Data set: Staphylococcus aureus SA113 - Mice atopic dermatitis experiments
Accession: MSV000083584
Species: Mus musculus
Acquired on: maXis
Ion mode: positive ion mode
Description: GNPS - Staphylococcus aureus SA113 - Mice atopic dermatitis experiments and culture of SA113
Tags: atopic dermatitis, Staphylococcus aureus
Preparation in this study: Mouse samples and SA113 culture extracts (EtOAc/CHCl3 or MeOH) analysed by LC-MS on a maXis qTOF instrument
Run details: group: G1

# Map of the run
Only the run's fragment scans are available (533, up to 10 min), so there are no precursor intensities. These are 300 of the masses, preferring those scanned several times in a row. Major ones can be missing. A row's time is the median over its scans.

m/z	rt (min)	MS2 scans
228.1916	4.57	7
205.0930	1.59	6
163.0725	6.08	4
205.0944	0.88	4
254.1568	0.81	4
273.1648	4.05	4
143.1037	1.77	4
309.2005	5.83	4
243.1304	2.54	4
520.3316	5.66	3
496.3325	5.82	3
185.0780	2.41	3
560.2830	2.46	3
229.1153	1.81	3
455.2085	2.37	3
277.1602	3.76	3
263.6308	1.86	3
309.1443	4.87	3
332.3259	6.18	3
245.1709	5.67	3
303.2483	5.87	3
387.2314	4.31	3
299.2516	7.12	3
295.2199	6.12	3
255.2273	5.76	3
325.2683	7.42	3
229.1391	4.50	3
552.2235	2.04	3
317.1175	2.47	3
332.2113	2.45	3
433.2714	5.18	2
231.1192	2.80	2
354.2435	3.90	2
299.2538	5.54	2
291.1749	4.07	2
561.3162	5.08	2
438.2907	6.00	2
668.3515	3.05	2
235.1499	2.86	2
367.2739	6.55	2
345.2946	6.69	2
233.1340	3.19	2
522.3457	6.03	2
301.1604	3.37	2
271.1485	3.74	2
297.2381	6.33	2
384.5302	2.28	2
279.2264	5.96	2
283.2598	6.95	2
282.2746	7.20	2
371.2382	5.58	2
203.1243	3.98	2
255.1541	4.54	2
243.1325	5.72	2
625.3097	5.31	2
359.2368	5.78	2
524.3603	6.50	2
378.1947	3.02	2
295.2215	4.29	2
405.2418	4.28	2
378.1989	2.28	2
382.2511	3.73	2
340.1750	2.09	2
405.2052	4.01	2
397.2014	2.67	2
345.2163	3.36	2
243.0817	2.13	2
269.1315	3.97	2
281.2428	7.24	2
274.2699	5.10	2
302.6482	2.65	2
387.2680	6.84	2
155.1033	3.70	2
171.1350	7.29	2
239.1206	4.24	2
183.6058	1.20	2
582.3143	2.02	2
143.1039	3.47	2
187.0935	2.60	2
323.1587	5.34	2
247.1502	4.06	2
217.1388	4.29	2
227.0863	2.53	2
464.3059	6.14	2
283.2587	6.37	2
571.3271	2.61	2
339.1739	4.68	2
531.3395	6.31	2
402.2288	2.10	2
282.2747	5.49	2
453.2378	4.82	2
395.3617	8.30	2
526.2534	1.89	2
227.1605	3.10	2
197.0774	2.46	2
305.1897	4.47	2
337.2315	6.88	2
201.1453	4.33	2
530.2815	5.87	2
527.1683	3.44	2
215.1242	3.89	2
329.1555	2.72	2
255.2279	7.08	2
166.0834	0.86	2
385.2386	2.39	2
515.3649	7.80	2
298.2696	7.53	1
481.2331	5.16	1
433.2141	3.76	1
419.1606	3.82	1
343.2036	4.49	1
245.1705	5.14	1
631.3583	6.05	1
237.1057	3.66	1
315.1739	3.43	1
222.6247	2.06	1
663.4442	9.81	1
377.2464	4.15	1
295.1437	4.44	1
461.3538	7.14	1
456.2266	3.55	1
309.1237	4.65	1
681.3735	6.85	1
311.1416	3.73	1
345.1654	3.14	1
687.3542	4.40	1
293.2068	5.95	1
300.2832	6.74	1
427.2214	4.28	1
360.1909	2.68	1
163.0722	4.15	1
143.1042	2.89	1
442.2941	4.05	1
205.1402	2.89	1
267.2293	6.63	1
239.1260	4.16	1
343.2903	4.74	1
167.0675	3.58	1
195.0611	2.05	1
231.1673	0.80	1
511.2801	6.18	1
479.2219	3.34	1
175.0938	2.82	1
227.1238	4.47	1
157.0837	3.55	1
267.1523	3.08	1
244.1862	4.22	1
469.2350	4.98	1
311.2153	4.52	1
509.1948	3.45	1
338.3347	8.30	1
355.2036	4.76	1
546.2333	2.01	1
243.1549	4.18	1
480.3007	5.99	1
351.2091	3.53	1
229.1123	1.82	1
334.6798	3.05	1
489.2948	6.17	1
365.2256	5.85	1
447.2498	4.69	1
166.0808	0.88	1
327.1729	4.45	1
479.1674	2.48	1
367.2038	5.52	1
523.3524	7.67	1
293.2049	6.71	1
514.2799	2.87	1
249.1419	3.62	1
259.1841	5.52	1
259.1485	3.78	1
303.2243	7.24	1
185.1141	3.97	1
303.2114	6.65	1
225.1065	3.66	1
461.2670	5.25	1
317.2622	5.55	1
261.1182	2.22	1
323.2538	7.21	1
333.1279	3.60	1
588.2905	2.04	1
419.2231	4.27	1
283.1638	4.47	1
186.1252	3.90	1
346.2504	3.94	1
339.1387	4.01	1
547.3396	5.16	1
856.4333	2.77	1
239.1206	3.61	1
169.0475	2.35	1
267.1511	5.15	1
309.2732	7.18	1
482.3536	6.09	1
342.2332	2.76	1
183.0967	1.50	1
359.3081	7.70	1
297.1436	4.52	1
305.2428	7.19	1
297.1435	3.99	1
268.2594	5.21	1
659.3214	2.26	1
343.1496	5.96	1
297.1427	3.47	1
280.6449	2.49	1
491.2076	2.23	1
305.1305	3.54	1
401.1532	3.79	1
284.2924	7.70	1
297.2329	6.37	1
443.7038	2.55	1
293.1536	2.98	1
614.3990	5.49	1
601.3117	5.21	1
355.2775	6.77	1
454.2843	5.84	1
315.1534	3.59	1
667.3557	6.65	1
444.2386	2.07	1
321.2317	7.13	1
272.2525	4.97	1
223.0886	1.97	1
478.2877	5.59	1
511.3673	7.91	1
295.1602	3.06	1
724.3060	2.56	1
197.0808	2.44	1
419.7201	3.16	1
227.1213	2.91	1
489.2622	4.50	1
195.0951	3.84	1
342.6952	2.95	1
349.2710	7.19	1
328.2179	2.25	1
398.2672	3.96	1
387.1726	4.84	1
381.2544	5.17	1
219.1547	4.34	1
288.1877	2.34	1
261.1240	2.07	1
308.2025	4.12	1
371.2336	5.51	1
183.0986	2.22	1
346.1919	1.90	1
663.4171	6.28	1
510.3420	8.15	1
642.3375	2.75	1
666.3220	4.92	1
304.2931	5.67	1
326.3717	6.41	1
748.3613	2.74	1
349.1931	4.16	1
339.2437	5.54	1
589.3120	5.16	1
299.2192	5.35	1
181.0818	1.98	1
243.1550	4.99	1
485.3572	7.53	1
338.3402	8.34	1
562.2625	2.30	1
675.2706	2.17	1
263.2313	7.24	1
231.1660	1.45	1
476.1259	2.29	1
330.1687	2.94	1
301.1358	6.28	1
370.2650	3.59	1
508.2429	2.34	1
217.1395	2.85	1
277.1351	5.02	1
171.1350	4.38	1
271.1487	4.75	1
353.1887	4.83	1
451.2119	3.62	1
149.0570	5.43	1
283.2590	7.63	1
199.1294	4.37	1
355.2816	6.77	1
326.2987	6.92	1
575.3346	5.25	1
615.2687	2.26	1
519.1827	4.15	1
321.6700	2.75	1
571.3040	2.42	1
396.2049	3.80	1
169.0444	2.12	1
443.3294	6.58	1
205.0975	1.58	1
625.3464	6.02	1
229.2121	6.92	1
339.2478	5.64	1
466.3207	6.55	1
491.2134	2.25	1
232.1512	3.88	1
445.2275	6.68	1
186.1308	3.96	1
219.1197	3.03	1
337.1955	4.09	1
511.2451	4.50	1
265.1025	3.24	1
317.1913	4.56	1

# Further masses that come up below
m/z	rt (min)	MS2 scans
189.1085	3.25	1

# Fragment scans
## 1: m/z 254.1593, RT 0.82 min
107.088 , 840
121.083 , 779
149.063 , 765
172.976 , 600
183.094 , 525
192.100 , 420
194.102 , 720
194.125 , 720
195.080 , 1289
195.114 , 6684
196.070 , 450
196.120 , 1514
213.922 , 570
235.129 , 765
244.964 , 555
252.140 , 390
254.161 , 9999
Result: Tentatively Verpacamide A, NC(N)=NCCCC1NC(=O)C2CCCN2C1=O or a related isomer (C11H19N5O2, [M+H]+). Class: Carboxylic acids and derivatives. This scan alone may not settle the call.
Assigned peaks: 194.102 = C8H12N5O+ (loss of C3H8O); 195.114 = C10H15N2O2+ (loss of CH5N3); 254.161 = C11H20N5O2+ (precursor)

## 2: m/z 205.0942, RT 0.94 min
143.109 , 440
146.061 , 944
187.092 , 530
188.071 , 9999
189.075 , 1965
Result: [M+H]+ of C11H12N2O2: Tryptophan, NC(Cc1c[nH]c2ccccc12)C(=O)O. Class: Indoles and derivatives.
Assigned peaks: 146.061 = C9H8NO+ (loss of C2H5NO); 188.071 = C11H10NO2+ (loss of NH3)
Structure candidates for C11H12N2O2 [M+H]+, most likely first: Tryptophan, NC(Cc1c[nH]c2ccccc12)C(=O)O: 95%; other: 5%

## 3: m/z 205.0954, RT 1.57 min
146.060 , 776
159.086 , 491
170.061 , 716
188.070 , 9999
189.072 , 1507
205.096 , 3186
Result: [M+H]+, C11H12N2O2, NC(Cc1c[nH]c2ccccc12)C(=O)O, Tryptophan [level 2]. Class: Organoheterocyclic compounds > Indoles and derivatives.
Assigned peaks: 146.060 = C9H8NO+ (loss of C2H5NO); 170.061 = C11H8NO+ (loss of H2O + NH3); 188.070 = C11H10NO2+ (loss of NH3); 205.096 = C11H13N2O2+ (precursor)

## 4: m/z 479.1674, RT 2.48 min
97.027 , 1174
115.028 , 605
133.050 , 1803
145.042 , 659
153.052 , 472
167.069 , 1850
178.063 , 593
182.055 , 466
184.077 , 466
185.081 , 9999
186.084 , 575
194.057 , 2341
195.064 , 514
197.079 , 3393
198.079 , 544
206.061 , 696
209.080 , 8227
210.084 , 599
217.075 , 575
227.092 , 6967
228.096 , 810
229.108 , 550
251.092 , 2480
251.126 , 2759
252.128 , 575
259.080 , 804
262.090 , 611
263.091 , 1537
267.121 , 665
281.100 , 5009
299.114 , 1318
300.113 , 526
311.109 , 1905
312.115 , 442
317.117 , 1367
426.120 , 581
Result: Likely Kelampayoside A, COc1cc(OC2OC(COC3OCC(O)(CO)C3O)C(O)C(O)C2O)cc(OC)c1OC or a close isomer (C20H30O13, [M+H]+). Class: Organooxygen compounds.
Assigned peaks: 133.050 = C5H9O4+; 167.069 = C9H11O3+; 185.081 = C9H13O4+; 197.079 = C10H13O4+; 209.080 = C11H13O4+; 227.092 = C11H15O5+; 229.108 = C11H17O5+; 251.092 = C13H15O5+; 251.126 = C14H19O4+; 259.080 = C11H15O7+; 263.091 = C14H15O5+; 267.121 = C14H19O5+; 299.114 = C14H19O7+
Structure candidates for C20H30O13 [M+H]+, most likely first: Kelampayoside A, COc1cc(OC2OC(COC3OCC(O)(CO)C3O)C(O)C(O)C2O)cc(OC)c1OC: 24%; COc1cc(OC2OC(COC3OCC(O)C(O)C3O)C(O)C(O)C2O)cc(OC)c1OC: 3%; other: 73%

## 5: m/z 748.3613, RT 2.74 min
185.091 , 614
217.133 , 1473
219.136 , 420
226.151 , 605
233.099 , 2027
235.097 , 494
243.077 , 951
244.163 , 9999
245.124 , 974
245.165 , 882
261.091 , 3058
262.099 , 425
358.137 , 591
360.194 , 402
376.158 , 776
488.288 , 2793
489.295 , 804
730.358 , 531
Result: Likely CSCCC(NC(=O)C(N)CCC(=O)O)C(=O)N1CCCC1C(=O)NC(Cc1ccccc1)C(=O)N1CCCC1C(=O)NC(CCCCN)C(=O)O or a close isomer (C35H53N7O9S, [M+H]+). Class: Polypeptides.
Assigned peaks: 217.133 = C13H17N2O+; 226.151 = C6H20N5O4+; 245.124 = C9H17N4O4+; 730.358 = C35H52N7O8S+ (loss of H2O)

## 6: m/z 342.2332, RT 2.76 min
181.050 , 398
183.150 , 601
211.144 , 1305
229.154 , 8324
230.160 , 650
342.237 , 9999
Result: Tentatively diprotin A, CCC(C)C(N)C(=O)N1CCCC1C(=O)NC(C(=O)O)C(C)CC or a related isomer (C17H31N3O4, [M+H]+). This scan alone may not settle the call.
Assigned peaks: 181.050 = C9H9O4+; 183.150 = C10H19N2O+; 211.144 = C11H19N2O2+; 229.154 = C11H21N2O3+; 342.237 = C17H32N3O4+ (precursor)
Structure candidates for C17H31N3O4 [M+H]+, most likely first: diprotin A, CCC(C)C(N)C(=O)N1CCCC1C(=O)NC(C(=O)O)C(C)CC: 13%; Leu-Pro-Ile, CCC(C)C(NC(=O)C1CCCN1C(=O)C(N)CC(C)C)C(=O)O: 4%; Ile-Pro-Leu, CCC(C)C(N)C(=O)N1CCCC1C(=O)NC(CC(C)C)C(=O)O: 4%; Leu-Pro-Leu, CC(C)CC(N)C(=O)N1CCCC1C(=O)NC(CC(C)C)C(=O)O: 3%; other: 76%

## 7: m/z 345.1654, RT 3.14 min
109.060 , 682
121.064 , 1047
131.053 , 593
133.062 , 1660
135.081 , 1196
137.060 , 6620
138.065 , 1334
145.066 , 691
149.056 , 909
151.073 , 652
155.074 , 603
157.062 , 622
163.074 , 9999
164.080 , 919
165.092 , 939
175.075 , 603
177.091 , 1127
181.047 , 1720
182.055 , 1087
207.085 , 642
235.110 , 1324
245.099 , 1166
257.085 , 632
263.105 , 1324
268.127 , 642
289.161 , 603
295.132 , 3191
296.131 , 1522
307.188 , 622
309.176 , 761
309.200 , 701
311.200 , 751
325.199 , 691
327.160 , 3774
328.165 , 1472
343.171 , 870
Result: Tentatively Secoisolariciresinol, COc1cc(CC(CO)C(CO)Cc2ccc(O)c(OC)c2)ccc1O (C20H26O6, [M+H-H2O]+). Class: Dibenzylbutane lignans.
Assigned peaks: 121.064 = C8H9O+; 135.081 = C9H11O+; 137.060 = C8H9O2+; 145.066 = C10H9O+; 165.092 = C10H13O2+; 175.075 = C11H11O2+; 177.091 = C11H13O2+; 235.110 = C17H15O+; 263.105 = C18H15O2+; 295.132 = C19H19O3+; 327.160 = C20H23O4+ (loss of H2O)
Structure candidates, most likely first: Secoisolariciresinol, COc1cc(CC(CO)C(CO)Cc2ccc(O)c(OC)c2)ccc1O as [M+H-H2O]+: 56%; 3,4-Divanillyltetrahydrofuran, COc1cc(CC2COCC2Cc2ccc(O)c(OC)c2)ccc1O as [M+H]+: 20%; other: 24%

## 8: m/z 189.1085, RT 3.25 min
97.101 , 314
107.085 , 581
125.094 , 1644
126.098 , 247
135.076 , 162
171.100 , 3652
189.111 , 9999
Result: Tentatively Azelaic acid, O=C(O)CCCCCCCC(=O)O (C9H16O4, [M+H]+).

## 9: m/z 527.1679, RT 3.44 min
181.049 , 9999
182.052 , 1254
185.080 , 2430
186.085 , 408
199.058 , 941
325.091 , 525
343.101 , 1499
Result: Tentatively COc1cc(C(=O)OCC2OC(Oc3cc(OC)c(OC)c(OC)c3)C(O)C(O)C2O)cc(OC)c1O or a related isomer (C24H30O13, [M+H]+). Class: Tannins.
Assigned peaks: 181.049 = C9H9O4+; 185.080 = C9H13O4+; 325.091 = C15H17O8+; 343.101 = C15H19O9+
Structure candidates for C24H30O13 [M+H]+, most likely first: COc1cc(C(=O)OCC2OC(Oc3cc(OC)c(OC)c(OC)c3)C(O)C(O)C2O)cc(OC)c1O: 12%; COc1cc(OC)c(OC2OC(COC(=O)c3cc(OC)c(O)c(OC)c3)C(O)C(O)C2O)c(OC)c1 (in silico): 4%; other: 84%

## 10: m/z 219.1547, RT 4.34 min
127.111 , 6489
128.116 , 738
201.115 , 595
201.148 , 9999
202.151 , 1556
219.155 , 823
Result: Tentatively the lipid MG 8:0 (C11H22O4, [M+H]+).
Assigned peaks: 127.111 = C8H15O+ (loss of C3H8O3); 201.148 = C11H21O3+ (loss of H2O)

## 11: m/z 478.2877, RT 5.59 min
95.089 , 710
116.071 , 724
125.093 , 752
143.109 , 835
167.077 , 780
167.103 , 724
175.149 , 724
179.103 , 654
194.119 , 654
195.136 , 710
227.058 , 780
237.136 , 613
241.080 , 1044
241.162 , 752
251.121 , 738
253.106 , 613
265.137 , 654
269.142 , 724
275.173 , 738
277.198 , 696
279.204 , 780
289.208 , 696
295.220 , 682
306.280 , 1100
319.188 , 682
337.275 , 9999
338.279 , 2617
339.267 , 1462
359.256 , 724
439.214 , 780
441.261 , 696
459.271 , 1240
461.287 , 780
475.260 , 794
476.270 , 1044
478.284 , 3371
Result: lysophosphatidylethanolamine; LPE 18:2; C23H44NO7P; [M+H]+.
Assigned peaks: 116.071 = C5H10NO2+; 175.149 = C13H19+; 194.119 = C11H16NO2+; 306.280 = C20H36NO+; 337.275 = C21H37O3+; 339.267 = C17H40O4P+

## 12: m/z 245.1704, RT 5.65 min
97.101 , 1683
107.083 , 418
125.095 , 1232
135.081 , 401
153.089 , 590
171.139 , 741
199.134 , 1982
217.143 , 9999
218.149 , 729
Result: Likely Diethyl azelate, CCOC(=O)CCCCCCCC(=O)OCC (C13H24O4, [M+H]+). Class: Fatty Acyls.
Assigned peaks: 97.101 = C7H13+; 125.095 = C8H13O+; 171.139 = C10H19O2+ from *CCCCCCCC(=O)OCC; 199.134 = C11H19O3+ (loss of C2H6O); 217.143 = C11H21O4+ (loss of C2H4)
Structure candidates for C13H24O4 [M+H]+, most likely first: Diethyl azelate, CCOC(=O)CCCCCCCC(=O)OCC: 82%; other: 18%

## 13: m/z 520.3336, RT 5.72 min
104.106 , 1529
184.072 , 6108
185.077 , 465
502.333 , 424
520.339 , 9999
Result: lysophosphatidylcholine; LPC 18:2; C26H50NO7P; [M+H]+.
Assigned peaks: 104.106 = C5H14NO+; 184.072 = C5H15NO4P+; 502.333 = C26H49NO6P+ (loss of H2O); 520.339 = C26H51NO7P+ (precursor)

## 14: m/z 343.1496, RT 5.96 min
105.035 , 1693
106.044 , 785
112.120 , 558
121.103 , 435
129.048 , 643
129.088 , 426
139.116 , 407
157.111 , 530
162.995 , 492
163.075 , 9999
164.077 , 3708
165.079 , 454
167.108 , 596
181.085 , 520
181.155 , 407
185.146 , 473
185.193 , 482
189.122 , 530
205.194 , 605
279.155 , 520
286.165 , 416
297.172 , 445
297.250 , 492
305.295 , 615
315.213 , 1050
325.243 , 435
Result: Likely Di(propylene glycol) dibenzoate, CC(COCC(C)OC(=O)c1ccccc1)OC(=O)c1ccccc1 or a close isomer (C20H22O5, [M+H]+).
Assigned peaks: 121.103 = C9H13+; 163.075 = C10H11O2+; 167.108 = C10H15O2+; 181.085 = C10H13O3+
Structure candidates for C20H22O5 [M+H]+, most likely first: Di(propylene glycol) dibenzoate, CC(COCC(C)OC(=O)c1ccccc1)OC(=O)c1ccccc1: 45%; 2-(2-benzoyloxypropoxy)propyl benzoate, CC(COC(=O)c1ccccc1)OCC(C)OC(=O)c1ccccc1: 4%; 3-(3-benzoyloxypropoxy)propyl benzoate, O=C(OCCCOCCCOC(=O)c1ccccc1)c1ccccc1: 3%; other: 48%

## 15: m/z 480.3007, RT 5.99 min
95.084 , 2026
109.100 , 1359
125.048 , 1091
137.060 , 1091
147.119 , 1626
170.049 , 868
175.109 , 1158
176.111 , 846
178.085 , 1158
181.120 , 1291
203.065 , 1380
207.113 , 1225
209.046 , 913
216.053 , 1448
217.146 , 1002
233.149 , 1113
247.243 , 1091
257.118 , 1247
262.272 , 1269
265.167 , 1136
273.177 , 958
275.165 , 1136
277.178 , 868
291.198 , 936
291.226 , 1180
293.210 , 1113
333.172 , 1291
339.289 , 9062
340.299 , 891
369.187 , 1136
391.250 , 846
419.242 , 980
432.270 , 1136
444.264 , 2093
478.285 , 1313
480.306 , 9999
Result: Tentatively the lipid LPE 18:1 (C23H46NO7P, [M+H]+). This scan alone may not settle the call.
Assigned peaks: 95.084 = C7H11+; 109.100 = C8H13+; 137.060 = C8H9O2+; 178.085 = C10H12NO2+; 207.113 = C9H20O3P+; 217.146 = C11H21O4+; 247.243 = C18H31+; 339.289 = C21H39O3+; 480.306 = C23H47NO7P+ (precursor)

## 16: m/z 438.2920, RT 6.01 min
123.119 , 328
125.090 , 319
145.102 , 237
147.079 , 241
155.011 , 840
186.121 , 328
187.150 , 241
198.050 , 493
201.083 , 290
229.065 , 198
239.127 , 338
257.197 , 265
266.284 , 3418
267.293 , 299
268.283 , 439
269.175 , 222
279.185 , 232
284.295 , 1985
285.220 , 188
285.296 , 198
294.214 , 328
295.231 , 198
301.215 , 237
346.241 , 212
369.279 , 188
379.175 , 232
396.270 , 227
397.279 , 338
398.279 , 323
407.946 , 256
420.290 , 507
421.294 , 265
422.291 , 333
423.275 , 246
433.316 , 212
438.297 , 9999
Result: Tentatively the lipid LPE O-16:1 (C21H44NO6P, [M+H]+).
Assigned peaks: 123.119 = C9H15+; 145.102 = C11H13+; 147.079 = C10H11O+; 155.011 = C3H8O5P+; 187.150 = C14H19+; 266.284 = C18H36N+; 284.295 = C18H38NO+; 285.220 = C20H29O+; 301.215 = C20H29O2+; 369.279 = C18H42O5P+ (loss of C3H3NO); 420.290 = C21H43NO5P+ (loss of H2O); 438.297 = C21H45NO6P+ (precursor)

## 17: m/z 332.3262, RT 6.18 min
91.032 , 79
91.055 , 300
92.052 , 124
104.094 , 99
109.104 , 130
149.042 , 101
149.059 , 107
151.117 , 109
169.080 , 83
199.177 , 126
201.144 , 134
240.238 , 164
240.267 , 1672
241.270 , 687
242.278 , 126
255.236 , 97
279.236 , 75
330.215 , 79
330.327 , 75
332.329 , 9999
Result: Likely Benzyl-dimethyl-tetradecylammonium, CCCCCCCCCCCCCC[N+](C)(C)Cc1ccccc1 or a close isomer (C23H42N, [M]+). This scan alone may not settle the call.
Assigned peaks: 91.055 = C7H7+; 240.267 = C16H34N+ (loss of C7H8)
Structure candidates, most likely first: Benzyl-dimethyl-tetradecylammonium, CCCCCCCCCCCCCC[N+](C)(C)Cc1ccccc1 as [M]+: 31%; N-benzylhexadecan-1-amine, CCCCCCCCCCCCCCCCNCc1ccccc1 as [M+H]+: 5%; Piptamine(antibiotic), CCCCCCCCCCCCCCCN(C)Cc1ccccc1 as [M+H]+: 3%; other: 61%

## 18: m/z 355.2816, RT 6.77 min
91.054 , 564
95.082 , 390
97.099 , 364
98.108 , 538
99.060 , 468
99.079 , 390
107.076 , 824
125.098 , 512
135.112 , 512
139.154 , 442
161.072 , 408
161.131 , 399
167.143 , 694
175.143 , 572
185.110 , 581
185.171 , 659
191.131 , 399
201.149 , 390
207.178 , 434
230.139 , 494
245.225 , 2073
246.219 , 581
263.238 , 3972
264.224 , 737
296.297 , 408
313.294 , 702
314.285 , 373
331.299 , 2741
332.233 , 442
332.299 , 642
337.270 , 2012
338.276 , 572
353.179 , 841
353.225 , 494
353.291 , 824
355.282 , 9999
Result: Tentatively the lipid MG 18:2 (C21H38O4, [M+H]+).

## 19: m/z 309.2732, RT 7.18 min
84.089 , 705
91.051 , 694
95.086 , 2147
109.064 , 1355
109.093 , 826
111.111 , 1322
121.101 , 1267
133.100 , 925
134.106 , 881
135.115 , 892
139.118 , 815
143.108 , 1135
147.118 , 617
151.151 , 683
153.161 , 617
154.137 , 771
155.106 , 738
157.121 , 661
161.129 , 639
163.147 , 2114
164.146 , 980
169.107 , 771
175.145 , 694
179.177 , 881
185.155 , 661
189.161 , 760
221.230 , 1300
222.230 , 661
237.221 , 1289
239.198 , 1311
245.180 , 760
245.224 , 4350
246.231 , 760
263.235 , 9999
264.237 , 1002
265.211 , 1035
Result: Tentatively the lipid FA 18:2 ethyl ester (C20H36O2, [M+H]+). This scan alone may not settle the call.
Assigned peaks: 95.086 = C7H11+; 109.064 = C7H9O+; 121.101 = C9H13+; 133.100 = C10H13+; 143.108 = C8H15O2+; 147.118 = C11H15+; 155.106 = C9H15O2+; 157.121 = C9H17O2+; 185.155 = C11H21O2+; 237.221 = C16H29O+ (loss of C4H8O); 263.235 = C18H31O+ (loss of C2H6O)

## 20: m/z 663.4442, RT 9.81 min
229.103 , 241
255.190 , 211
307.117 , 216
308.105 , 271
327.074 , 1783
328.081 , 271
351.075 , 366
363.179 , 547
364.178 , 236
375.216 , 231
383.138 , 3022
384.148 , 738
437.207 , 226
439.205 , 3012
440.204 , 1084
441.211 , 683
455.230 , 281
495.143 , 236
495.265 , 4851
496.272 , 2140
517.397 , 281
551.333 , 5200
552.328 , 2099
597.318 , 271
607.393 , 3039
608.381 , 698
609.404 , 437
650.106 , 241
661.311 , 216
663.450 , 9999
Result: Tentatively Tris(2,4-di-tert-butylphenyl)phosphate, CC(C)(C)c1ccc(OP(=O)(Oc2ccc(C(C)(C)C)cc2C(C)(C)C)Oc2ccc(C(C)(C)C)cc2C(C)(C)C)c(C(C)(C)C)c1 or a related isomer (C42H63O4P, [M+H]+). Class: Organic phosphoric acids and derivatives. This scan alone may not settle the call.
Assigned peaks: 229.103 = C18H13+; 363.179 = C27H23O+; 439.205 = C26H32O4P+; 495.265 = C30H40O4P+; 551.333 = C34H48O4P+; 607.393 = C38H56O4P+ (loss of C4H8); 609.404 = C38H58O4P+ (loss of C4H6); 663.450 = C42H64O4P+ (precursor)
Structure candidates for C42H63O4P [M+H]+, most likely first: Tris(2,4-di-tert-butylphenyl)phosphate, CC(C)(C)c1ccc(OP(=O)(Oc2ccc(C(C)(C)C)cc2C(C)(C)C)Oc2ccc(C(C)(C)C)cc2C(C)(C)C)c(C(C)(C)C)c1: 40%; tris(2,6-ditert-butylphenyl) phosphate, CC(C)(C)c1cccc(C(C)(C)C)c1OP(=O)(Oc1c(C(C)(C)C)cccc1C(C)(C)C)Oc1c(C(C)(C)C)cccc1C(C)(C)C: 4%; other: 56%

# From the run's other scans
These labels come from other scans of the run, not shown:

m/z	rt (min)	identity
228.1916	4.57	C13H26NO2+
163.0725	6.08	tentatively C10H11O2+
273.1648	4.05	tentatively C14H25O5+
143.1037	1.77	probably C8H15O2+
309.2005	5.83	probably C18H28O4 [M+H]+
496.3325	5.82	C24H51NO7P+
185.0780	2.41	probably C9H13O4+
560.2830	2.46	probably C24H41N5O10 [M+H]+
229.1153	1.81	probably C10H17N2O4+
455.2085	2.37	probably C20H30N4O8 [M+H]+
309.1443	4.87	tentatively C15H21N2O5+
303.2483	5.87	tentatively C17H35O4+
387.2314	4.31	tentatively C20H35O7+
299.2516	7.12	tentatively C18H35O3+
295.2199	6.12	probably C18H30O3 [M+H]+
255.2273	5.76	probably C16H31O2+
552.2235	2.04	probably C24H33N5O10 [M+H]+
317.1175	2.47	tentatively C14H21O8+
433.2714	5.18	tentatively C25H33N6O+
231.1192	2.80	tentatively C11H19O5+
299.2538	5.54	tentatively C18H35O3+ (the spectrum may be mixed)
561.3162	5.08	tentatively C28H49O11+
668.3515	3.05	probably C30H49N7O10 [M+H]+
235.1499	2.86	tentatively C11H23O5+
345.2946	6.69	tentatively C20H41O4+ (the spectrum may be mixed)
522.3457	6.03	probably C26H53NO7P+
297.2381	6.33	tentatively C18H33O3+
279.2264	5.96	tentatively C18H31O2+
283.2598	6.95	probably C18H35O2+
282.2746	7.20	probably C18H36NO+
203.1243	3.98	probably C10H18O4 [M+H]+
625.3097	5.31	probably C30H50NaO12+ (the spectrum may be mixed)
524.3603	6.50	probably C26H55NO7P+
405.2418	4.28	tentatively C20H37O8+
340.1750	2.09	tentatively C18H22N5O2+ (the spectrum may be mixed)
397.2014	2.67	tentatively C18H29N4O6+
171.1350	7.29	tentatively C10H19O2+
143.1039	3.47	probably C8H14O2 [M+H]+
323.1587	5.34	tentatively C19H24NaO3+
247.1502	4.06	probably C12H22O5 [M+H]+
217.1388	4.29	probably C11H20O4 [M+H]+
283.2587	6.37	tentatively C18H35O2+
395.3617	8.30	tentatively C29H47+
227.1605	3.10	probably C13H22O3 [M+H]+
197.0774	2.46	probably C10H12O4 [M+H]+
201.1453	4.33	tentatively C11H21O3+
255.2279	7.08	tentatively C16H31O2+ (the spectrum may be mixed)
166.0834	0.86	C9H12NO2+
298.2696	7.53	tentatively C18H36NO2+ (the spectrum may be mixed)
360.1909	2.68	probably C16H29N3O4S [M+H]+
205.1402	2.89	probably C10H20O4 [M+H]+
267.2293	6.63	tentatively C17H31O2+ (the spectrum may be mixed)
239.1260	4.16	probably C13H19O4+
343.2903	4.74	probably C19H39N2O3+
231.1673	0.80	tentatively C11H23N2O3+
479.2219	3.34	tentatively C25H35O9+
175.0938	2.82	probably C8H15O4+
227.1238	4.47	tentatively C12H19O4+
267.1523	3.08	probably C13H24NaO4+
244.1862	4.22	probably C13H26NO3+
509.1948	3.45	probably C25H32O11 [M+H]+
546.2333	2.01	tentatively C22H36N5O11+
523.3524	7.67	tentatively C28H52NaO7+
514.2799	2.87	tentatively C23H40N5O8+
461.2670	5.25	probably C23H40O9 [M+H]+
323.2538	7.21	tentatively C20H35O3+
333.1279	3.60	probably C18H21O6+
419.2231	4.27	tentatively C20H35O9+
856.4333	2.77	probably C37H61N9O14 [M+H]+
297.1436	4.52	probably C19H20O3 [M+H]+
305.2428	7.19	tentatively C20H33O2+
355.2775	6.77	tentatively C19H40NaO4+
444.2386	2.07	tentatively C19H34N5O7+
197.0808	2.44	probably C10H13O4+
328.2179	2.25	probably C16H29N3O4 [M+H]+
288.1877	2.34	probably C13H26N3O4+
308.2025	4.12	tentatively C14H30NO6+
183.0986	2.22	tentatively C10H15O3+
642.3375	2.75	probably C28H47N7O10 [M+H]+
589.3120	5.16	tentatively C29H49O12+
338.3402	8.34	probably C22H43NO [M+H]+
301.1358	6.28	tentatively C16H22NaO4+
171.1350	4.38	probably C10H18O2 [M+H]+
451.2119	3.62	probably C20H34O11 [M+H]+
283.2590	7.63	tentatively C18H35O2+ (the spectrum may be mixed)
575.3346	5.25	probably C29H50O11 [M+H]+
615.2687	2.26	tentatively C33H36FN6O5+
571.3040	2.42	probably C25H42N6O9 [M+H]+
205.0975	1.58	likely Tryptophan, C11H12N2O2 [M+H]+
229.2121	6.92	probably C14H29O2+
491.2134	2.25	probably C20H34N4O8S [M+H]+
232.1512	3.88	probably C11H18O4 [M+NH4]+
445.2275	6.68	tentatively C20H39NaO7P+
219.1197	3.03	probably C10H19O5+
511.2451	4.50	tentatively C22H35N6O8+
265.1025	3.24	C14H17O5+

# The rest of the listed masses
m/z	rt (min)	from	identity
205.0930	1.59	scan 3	putatively Tryptophan, C11H12N2O2 [M+H]+
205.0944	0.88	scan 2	Tryptophan, C11H12N2O2 [M+H]+
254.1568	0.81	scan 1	tentatively Verpacamide A or an isomer, C11H19N5O2 [M+H]+
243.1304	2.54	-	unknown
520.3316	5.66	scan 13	LPC 18:2, C26H50NO7P [M+H]+
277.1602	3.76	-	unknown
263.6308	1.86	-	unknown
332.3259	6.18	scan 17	likely Benzyl-dimethyl-tetradecylammonium or an isomer, C23H42N [M]+, usually a lab contaminant
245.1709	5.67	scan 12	likely Diethyl azelate, C13H24O4 [M+H]+, usually a lab contaminant
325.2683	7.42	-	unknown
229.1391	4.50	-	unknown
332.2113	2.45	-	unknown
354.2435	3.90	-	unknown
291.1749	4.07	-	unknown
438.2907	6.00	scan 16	tentatively LPE O-16:1, C21H44NO6P [M+H]+
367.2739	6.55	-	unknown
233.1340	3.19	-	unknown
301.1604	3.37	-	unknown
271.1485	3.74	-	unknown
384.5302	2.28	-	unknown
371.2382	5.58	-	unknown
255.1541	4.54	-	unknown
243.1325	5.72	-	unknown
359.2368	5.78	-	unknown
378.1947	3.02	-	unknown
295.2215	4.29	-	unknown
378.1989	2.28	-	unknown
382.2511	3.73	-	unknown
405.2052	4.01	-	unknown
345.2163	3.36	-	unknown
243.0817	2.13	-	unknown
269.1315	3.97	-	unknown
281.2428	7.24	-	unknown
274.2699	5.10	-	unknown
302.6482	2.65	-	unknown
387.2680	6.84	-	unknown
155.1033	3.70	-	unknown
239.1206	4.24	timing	probably [M+Na]+ of the molecule that gives 217.1388 (C11H20O4)
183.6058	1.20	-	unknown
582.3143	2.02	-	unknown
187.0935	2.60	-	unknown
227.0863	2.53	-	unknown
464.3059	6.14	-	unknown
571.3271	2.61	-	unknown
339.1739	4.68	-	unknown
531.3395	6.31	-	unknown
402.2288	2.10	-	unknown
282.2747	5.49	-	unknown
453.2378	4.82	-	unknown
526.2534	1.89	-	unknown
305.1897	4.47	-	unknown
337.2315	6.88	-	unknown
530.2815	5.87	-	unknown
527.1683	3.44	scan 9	tentatively COc1cc(C(=O)OCC2OC(Oc3cc(OC)c(OC)c(OC)c3)C(O)C(O)C2O)cc(OC)c1O or an isomer, C24H30O13 [M+H]+
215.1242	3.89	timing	probably [M+H]+ of the molecule that gives 232.1512 (C11H18O4)
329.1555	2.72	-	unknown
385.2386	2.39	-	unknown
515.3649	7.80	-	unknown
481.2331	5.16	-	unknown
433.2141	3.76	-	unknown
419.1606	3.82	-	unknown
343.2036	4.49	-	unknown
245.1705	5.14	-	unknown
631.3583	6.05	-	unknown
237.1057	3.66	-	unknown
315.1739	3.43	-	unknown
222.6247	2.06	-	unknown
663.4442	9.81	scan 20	tentatively Tris(2,4-di-tert-butylphenyl)phosphate or an isomer, C42H63O4P [M+H]+, usually a lab contaminant
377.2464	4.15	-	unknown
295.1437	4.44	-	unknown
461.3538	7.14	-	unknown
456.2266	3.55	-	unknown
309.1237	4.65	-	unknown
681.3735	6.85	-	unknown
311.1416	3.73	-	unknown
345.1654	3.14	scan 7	tentatively Secoisolariciresinol, C20H26O6 [M+H-H2O]+
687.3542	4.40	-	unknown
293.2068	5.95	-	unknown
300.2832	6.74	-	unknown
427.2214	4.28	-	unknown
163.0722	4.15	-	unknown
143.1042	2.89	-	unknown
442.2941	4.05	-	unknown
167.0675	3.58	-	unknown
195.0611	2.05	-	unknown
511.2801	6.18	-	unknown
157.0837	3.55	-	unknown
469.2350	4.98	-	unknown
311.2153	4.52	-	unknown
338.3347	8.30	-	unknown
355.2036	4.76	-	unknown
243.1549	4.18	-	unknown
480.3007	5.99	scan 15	tentatively LPE 18:1, C23H46NO7P [M+H]+
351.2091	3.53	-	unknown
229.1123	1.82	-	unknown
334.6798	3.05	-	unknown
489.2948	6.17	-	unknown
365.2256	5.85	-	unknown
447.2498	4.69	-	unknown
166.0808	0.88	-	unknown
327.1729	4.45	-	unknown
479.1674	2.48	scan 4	likely Kelampayoside A or an isomer, C20H30O13 [M+H]+
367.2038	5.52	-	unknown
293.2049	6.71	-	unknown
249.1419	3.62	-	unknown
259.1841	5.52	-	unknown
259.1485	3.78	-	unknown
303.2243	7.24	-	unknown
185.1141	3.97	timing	probably [M+H-H2O]+ of the molecule that gives 203.1243 (C10H18O4)
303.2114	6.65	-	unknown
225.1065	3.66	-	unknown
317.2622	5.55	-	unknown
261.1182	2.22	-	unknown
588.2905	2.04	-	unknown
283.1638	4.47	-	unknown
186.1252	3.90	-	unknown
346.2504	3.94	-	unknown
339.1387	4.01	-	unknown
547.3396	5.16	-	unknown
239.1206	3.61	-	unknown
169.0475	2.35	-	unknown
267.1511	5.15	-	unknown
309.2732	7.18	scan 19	tentatively FA 18:2 ethyl ester, C20H36O2 [M+H]+
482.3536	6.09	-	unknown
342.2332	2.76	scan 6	tentatively diprotin A or an isomer, C17H31N3O4 [M+H]+
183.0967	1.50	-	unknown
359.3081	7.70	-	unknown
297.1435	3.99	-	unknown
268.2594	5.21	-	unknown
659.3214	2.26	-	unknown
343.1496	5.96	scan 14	likely Di(propylene glycol) dibenzoate or an isomer, C20H22O5 [M+H]+, usually a lab contaminant
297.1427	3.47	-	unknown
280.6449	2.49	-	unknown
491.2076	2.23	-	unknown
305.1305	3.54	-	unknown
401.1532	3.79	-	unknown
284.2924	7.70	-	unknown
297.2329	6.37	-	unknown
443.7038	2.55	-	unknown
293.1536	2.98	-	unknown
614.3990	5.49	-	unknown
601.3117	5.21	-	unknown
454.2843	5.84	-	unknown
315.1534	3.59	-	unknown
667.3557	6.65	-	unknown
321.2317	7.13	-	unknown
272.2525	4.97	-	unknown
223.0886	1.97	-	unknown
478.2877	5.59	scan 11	LPE 18:2, C23H44NO7P [M+H]+
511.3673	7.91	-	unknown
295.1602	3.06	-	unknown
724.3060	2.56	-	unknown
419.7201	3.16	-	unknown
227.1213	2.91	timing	probably [M+Na]+ of the molecule that gives 205.1402 (C10H20O4)
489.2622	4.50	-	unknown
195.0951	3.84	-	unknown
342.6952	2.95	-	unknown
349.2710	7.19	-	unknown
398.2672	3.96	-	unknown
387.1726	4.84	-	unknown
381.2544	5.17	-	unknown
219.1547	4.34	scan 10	tentatively MG 8:0, C11H22O4 [M+H]+
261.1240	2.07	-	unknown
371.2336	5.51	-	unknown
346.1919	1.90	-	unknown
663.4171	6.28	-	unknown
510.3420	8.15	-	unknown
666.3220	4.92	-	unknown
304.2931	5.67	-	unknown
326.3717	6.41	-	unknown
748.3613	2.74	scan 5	likely CSCCC(NC(=O)C(N)CCC(=O)O)C(=O)N1CCCC1C(=O)NC(Cc1ccccc1)C(=O)N1CCCC1C(=O)NC(CCCCN)C(=O)O or an isomer, C35H53N7O9S [M+H]+
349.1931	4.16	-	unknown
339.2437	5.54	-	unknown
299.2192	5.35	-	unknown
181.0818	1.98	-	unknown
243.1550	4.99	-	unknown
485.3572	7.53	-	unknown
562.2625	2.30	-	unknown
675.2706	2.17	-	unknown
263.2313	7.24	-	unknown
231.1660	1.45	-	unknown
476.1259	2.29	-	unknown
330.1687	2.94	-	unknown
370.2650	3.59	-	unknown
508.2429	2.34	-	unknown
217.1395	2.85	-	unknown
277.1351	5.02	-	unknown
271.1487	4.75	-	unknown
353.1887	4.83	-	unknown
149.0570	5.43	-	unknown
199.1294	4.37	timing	probably [M+H-H2O]+ of the molecule that gives 217.1388 (C11H20O4)
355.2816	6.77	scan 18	tentatively MG 18:2, C21H38O4 [M+H]+
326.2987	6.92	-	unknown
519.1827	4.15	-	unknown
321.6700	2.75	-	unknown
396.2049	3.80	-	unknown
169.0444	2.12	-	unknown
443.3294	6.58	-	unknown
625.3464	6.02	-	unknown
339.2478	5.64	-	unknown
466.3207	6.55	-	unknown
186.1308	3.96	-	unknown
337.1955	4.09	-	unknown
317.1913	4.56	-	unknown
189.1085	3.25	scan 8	tentatively Azelaic acid, C9H16O4 [M+H]+

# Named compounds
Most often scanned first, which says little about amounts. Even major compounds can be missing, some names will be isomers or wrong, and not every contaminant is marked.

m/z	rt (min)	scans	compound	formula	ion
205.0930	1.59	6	putatively Tryptophan	C11H12N2O2	[M+H]+
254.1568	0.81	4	tentatively Verpacamide A or an isomer	C11H19N5O2	[M+H]+
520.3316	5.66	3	LPC 18:2	C26H50NO7P	[M+H]+
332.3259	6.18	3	likely Benzyl-dimethyl-tetradecylammonium or an isomer, usually a lab contaminant	C23H42N	[M]+
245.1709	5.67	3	likely Diethyl azelate, usually a lab contaminant	C13H24O4	[M+H]+
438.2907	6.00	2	tentatively LPE O-16:1	C21H44NO6P	[M+H]+
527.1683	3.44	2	tentatively COc1cc(C(=O)OCC2OC(Oc3cc(OC)c(OC)c(OC)c3)C(O)C(O)C2O)cc(OC)c1O or an isomer	C24H30O13	[M+H]+
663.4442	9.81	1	tentatively Tris(2,4-di-tert-butylphenyl)phosphate or an isomer, usually a lab contaminant	C42H63O4P	[M+H]+
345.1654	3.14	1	tentatively Secoisolariciresinol	C20H26O6	[M+H-H2O]+
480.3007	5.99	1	tentatively LPE 18:1	C23H46NO7P	[M+H]+
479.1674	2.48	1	likely Kelampayoside A or an isomer	C20H30O13	[M+H]+
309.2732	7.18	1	tentatively FA 18:2 ethyl ester	C20H36O2	[M+H]+
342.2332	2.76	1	tentatively diprotin A or an isomer	C17H31N3O4	[M+H]+
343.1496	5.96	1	likely Di(propylene glycol) dibenzoate or an isomer, usually a lab contaminant	C20H22O5	[M+H]+
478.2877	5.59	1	LPE 18:2	C23H44NO7P	[M+H]+
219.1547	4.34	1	tentatively MG 8:0	C11H22O4	[M+H]+
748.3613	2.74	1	likely CSCCC(NC(=O)C(N)CCC(=O)O)C(=O)N1CCCC1C(=O)NC(Cc1ccccc1)C(=O)N1CCCC1C(=O)NC(CCCCN)C(=O)O or an isomer	C35H53N7O9S	[M+H]+
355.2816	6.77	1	tentatively MG 18:2	C21H38O4	[M+H]+
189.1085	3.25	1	tentatively Azelaic acid	C9H16O4	[M+H]+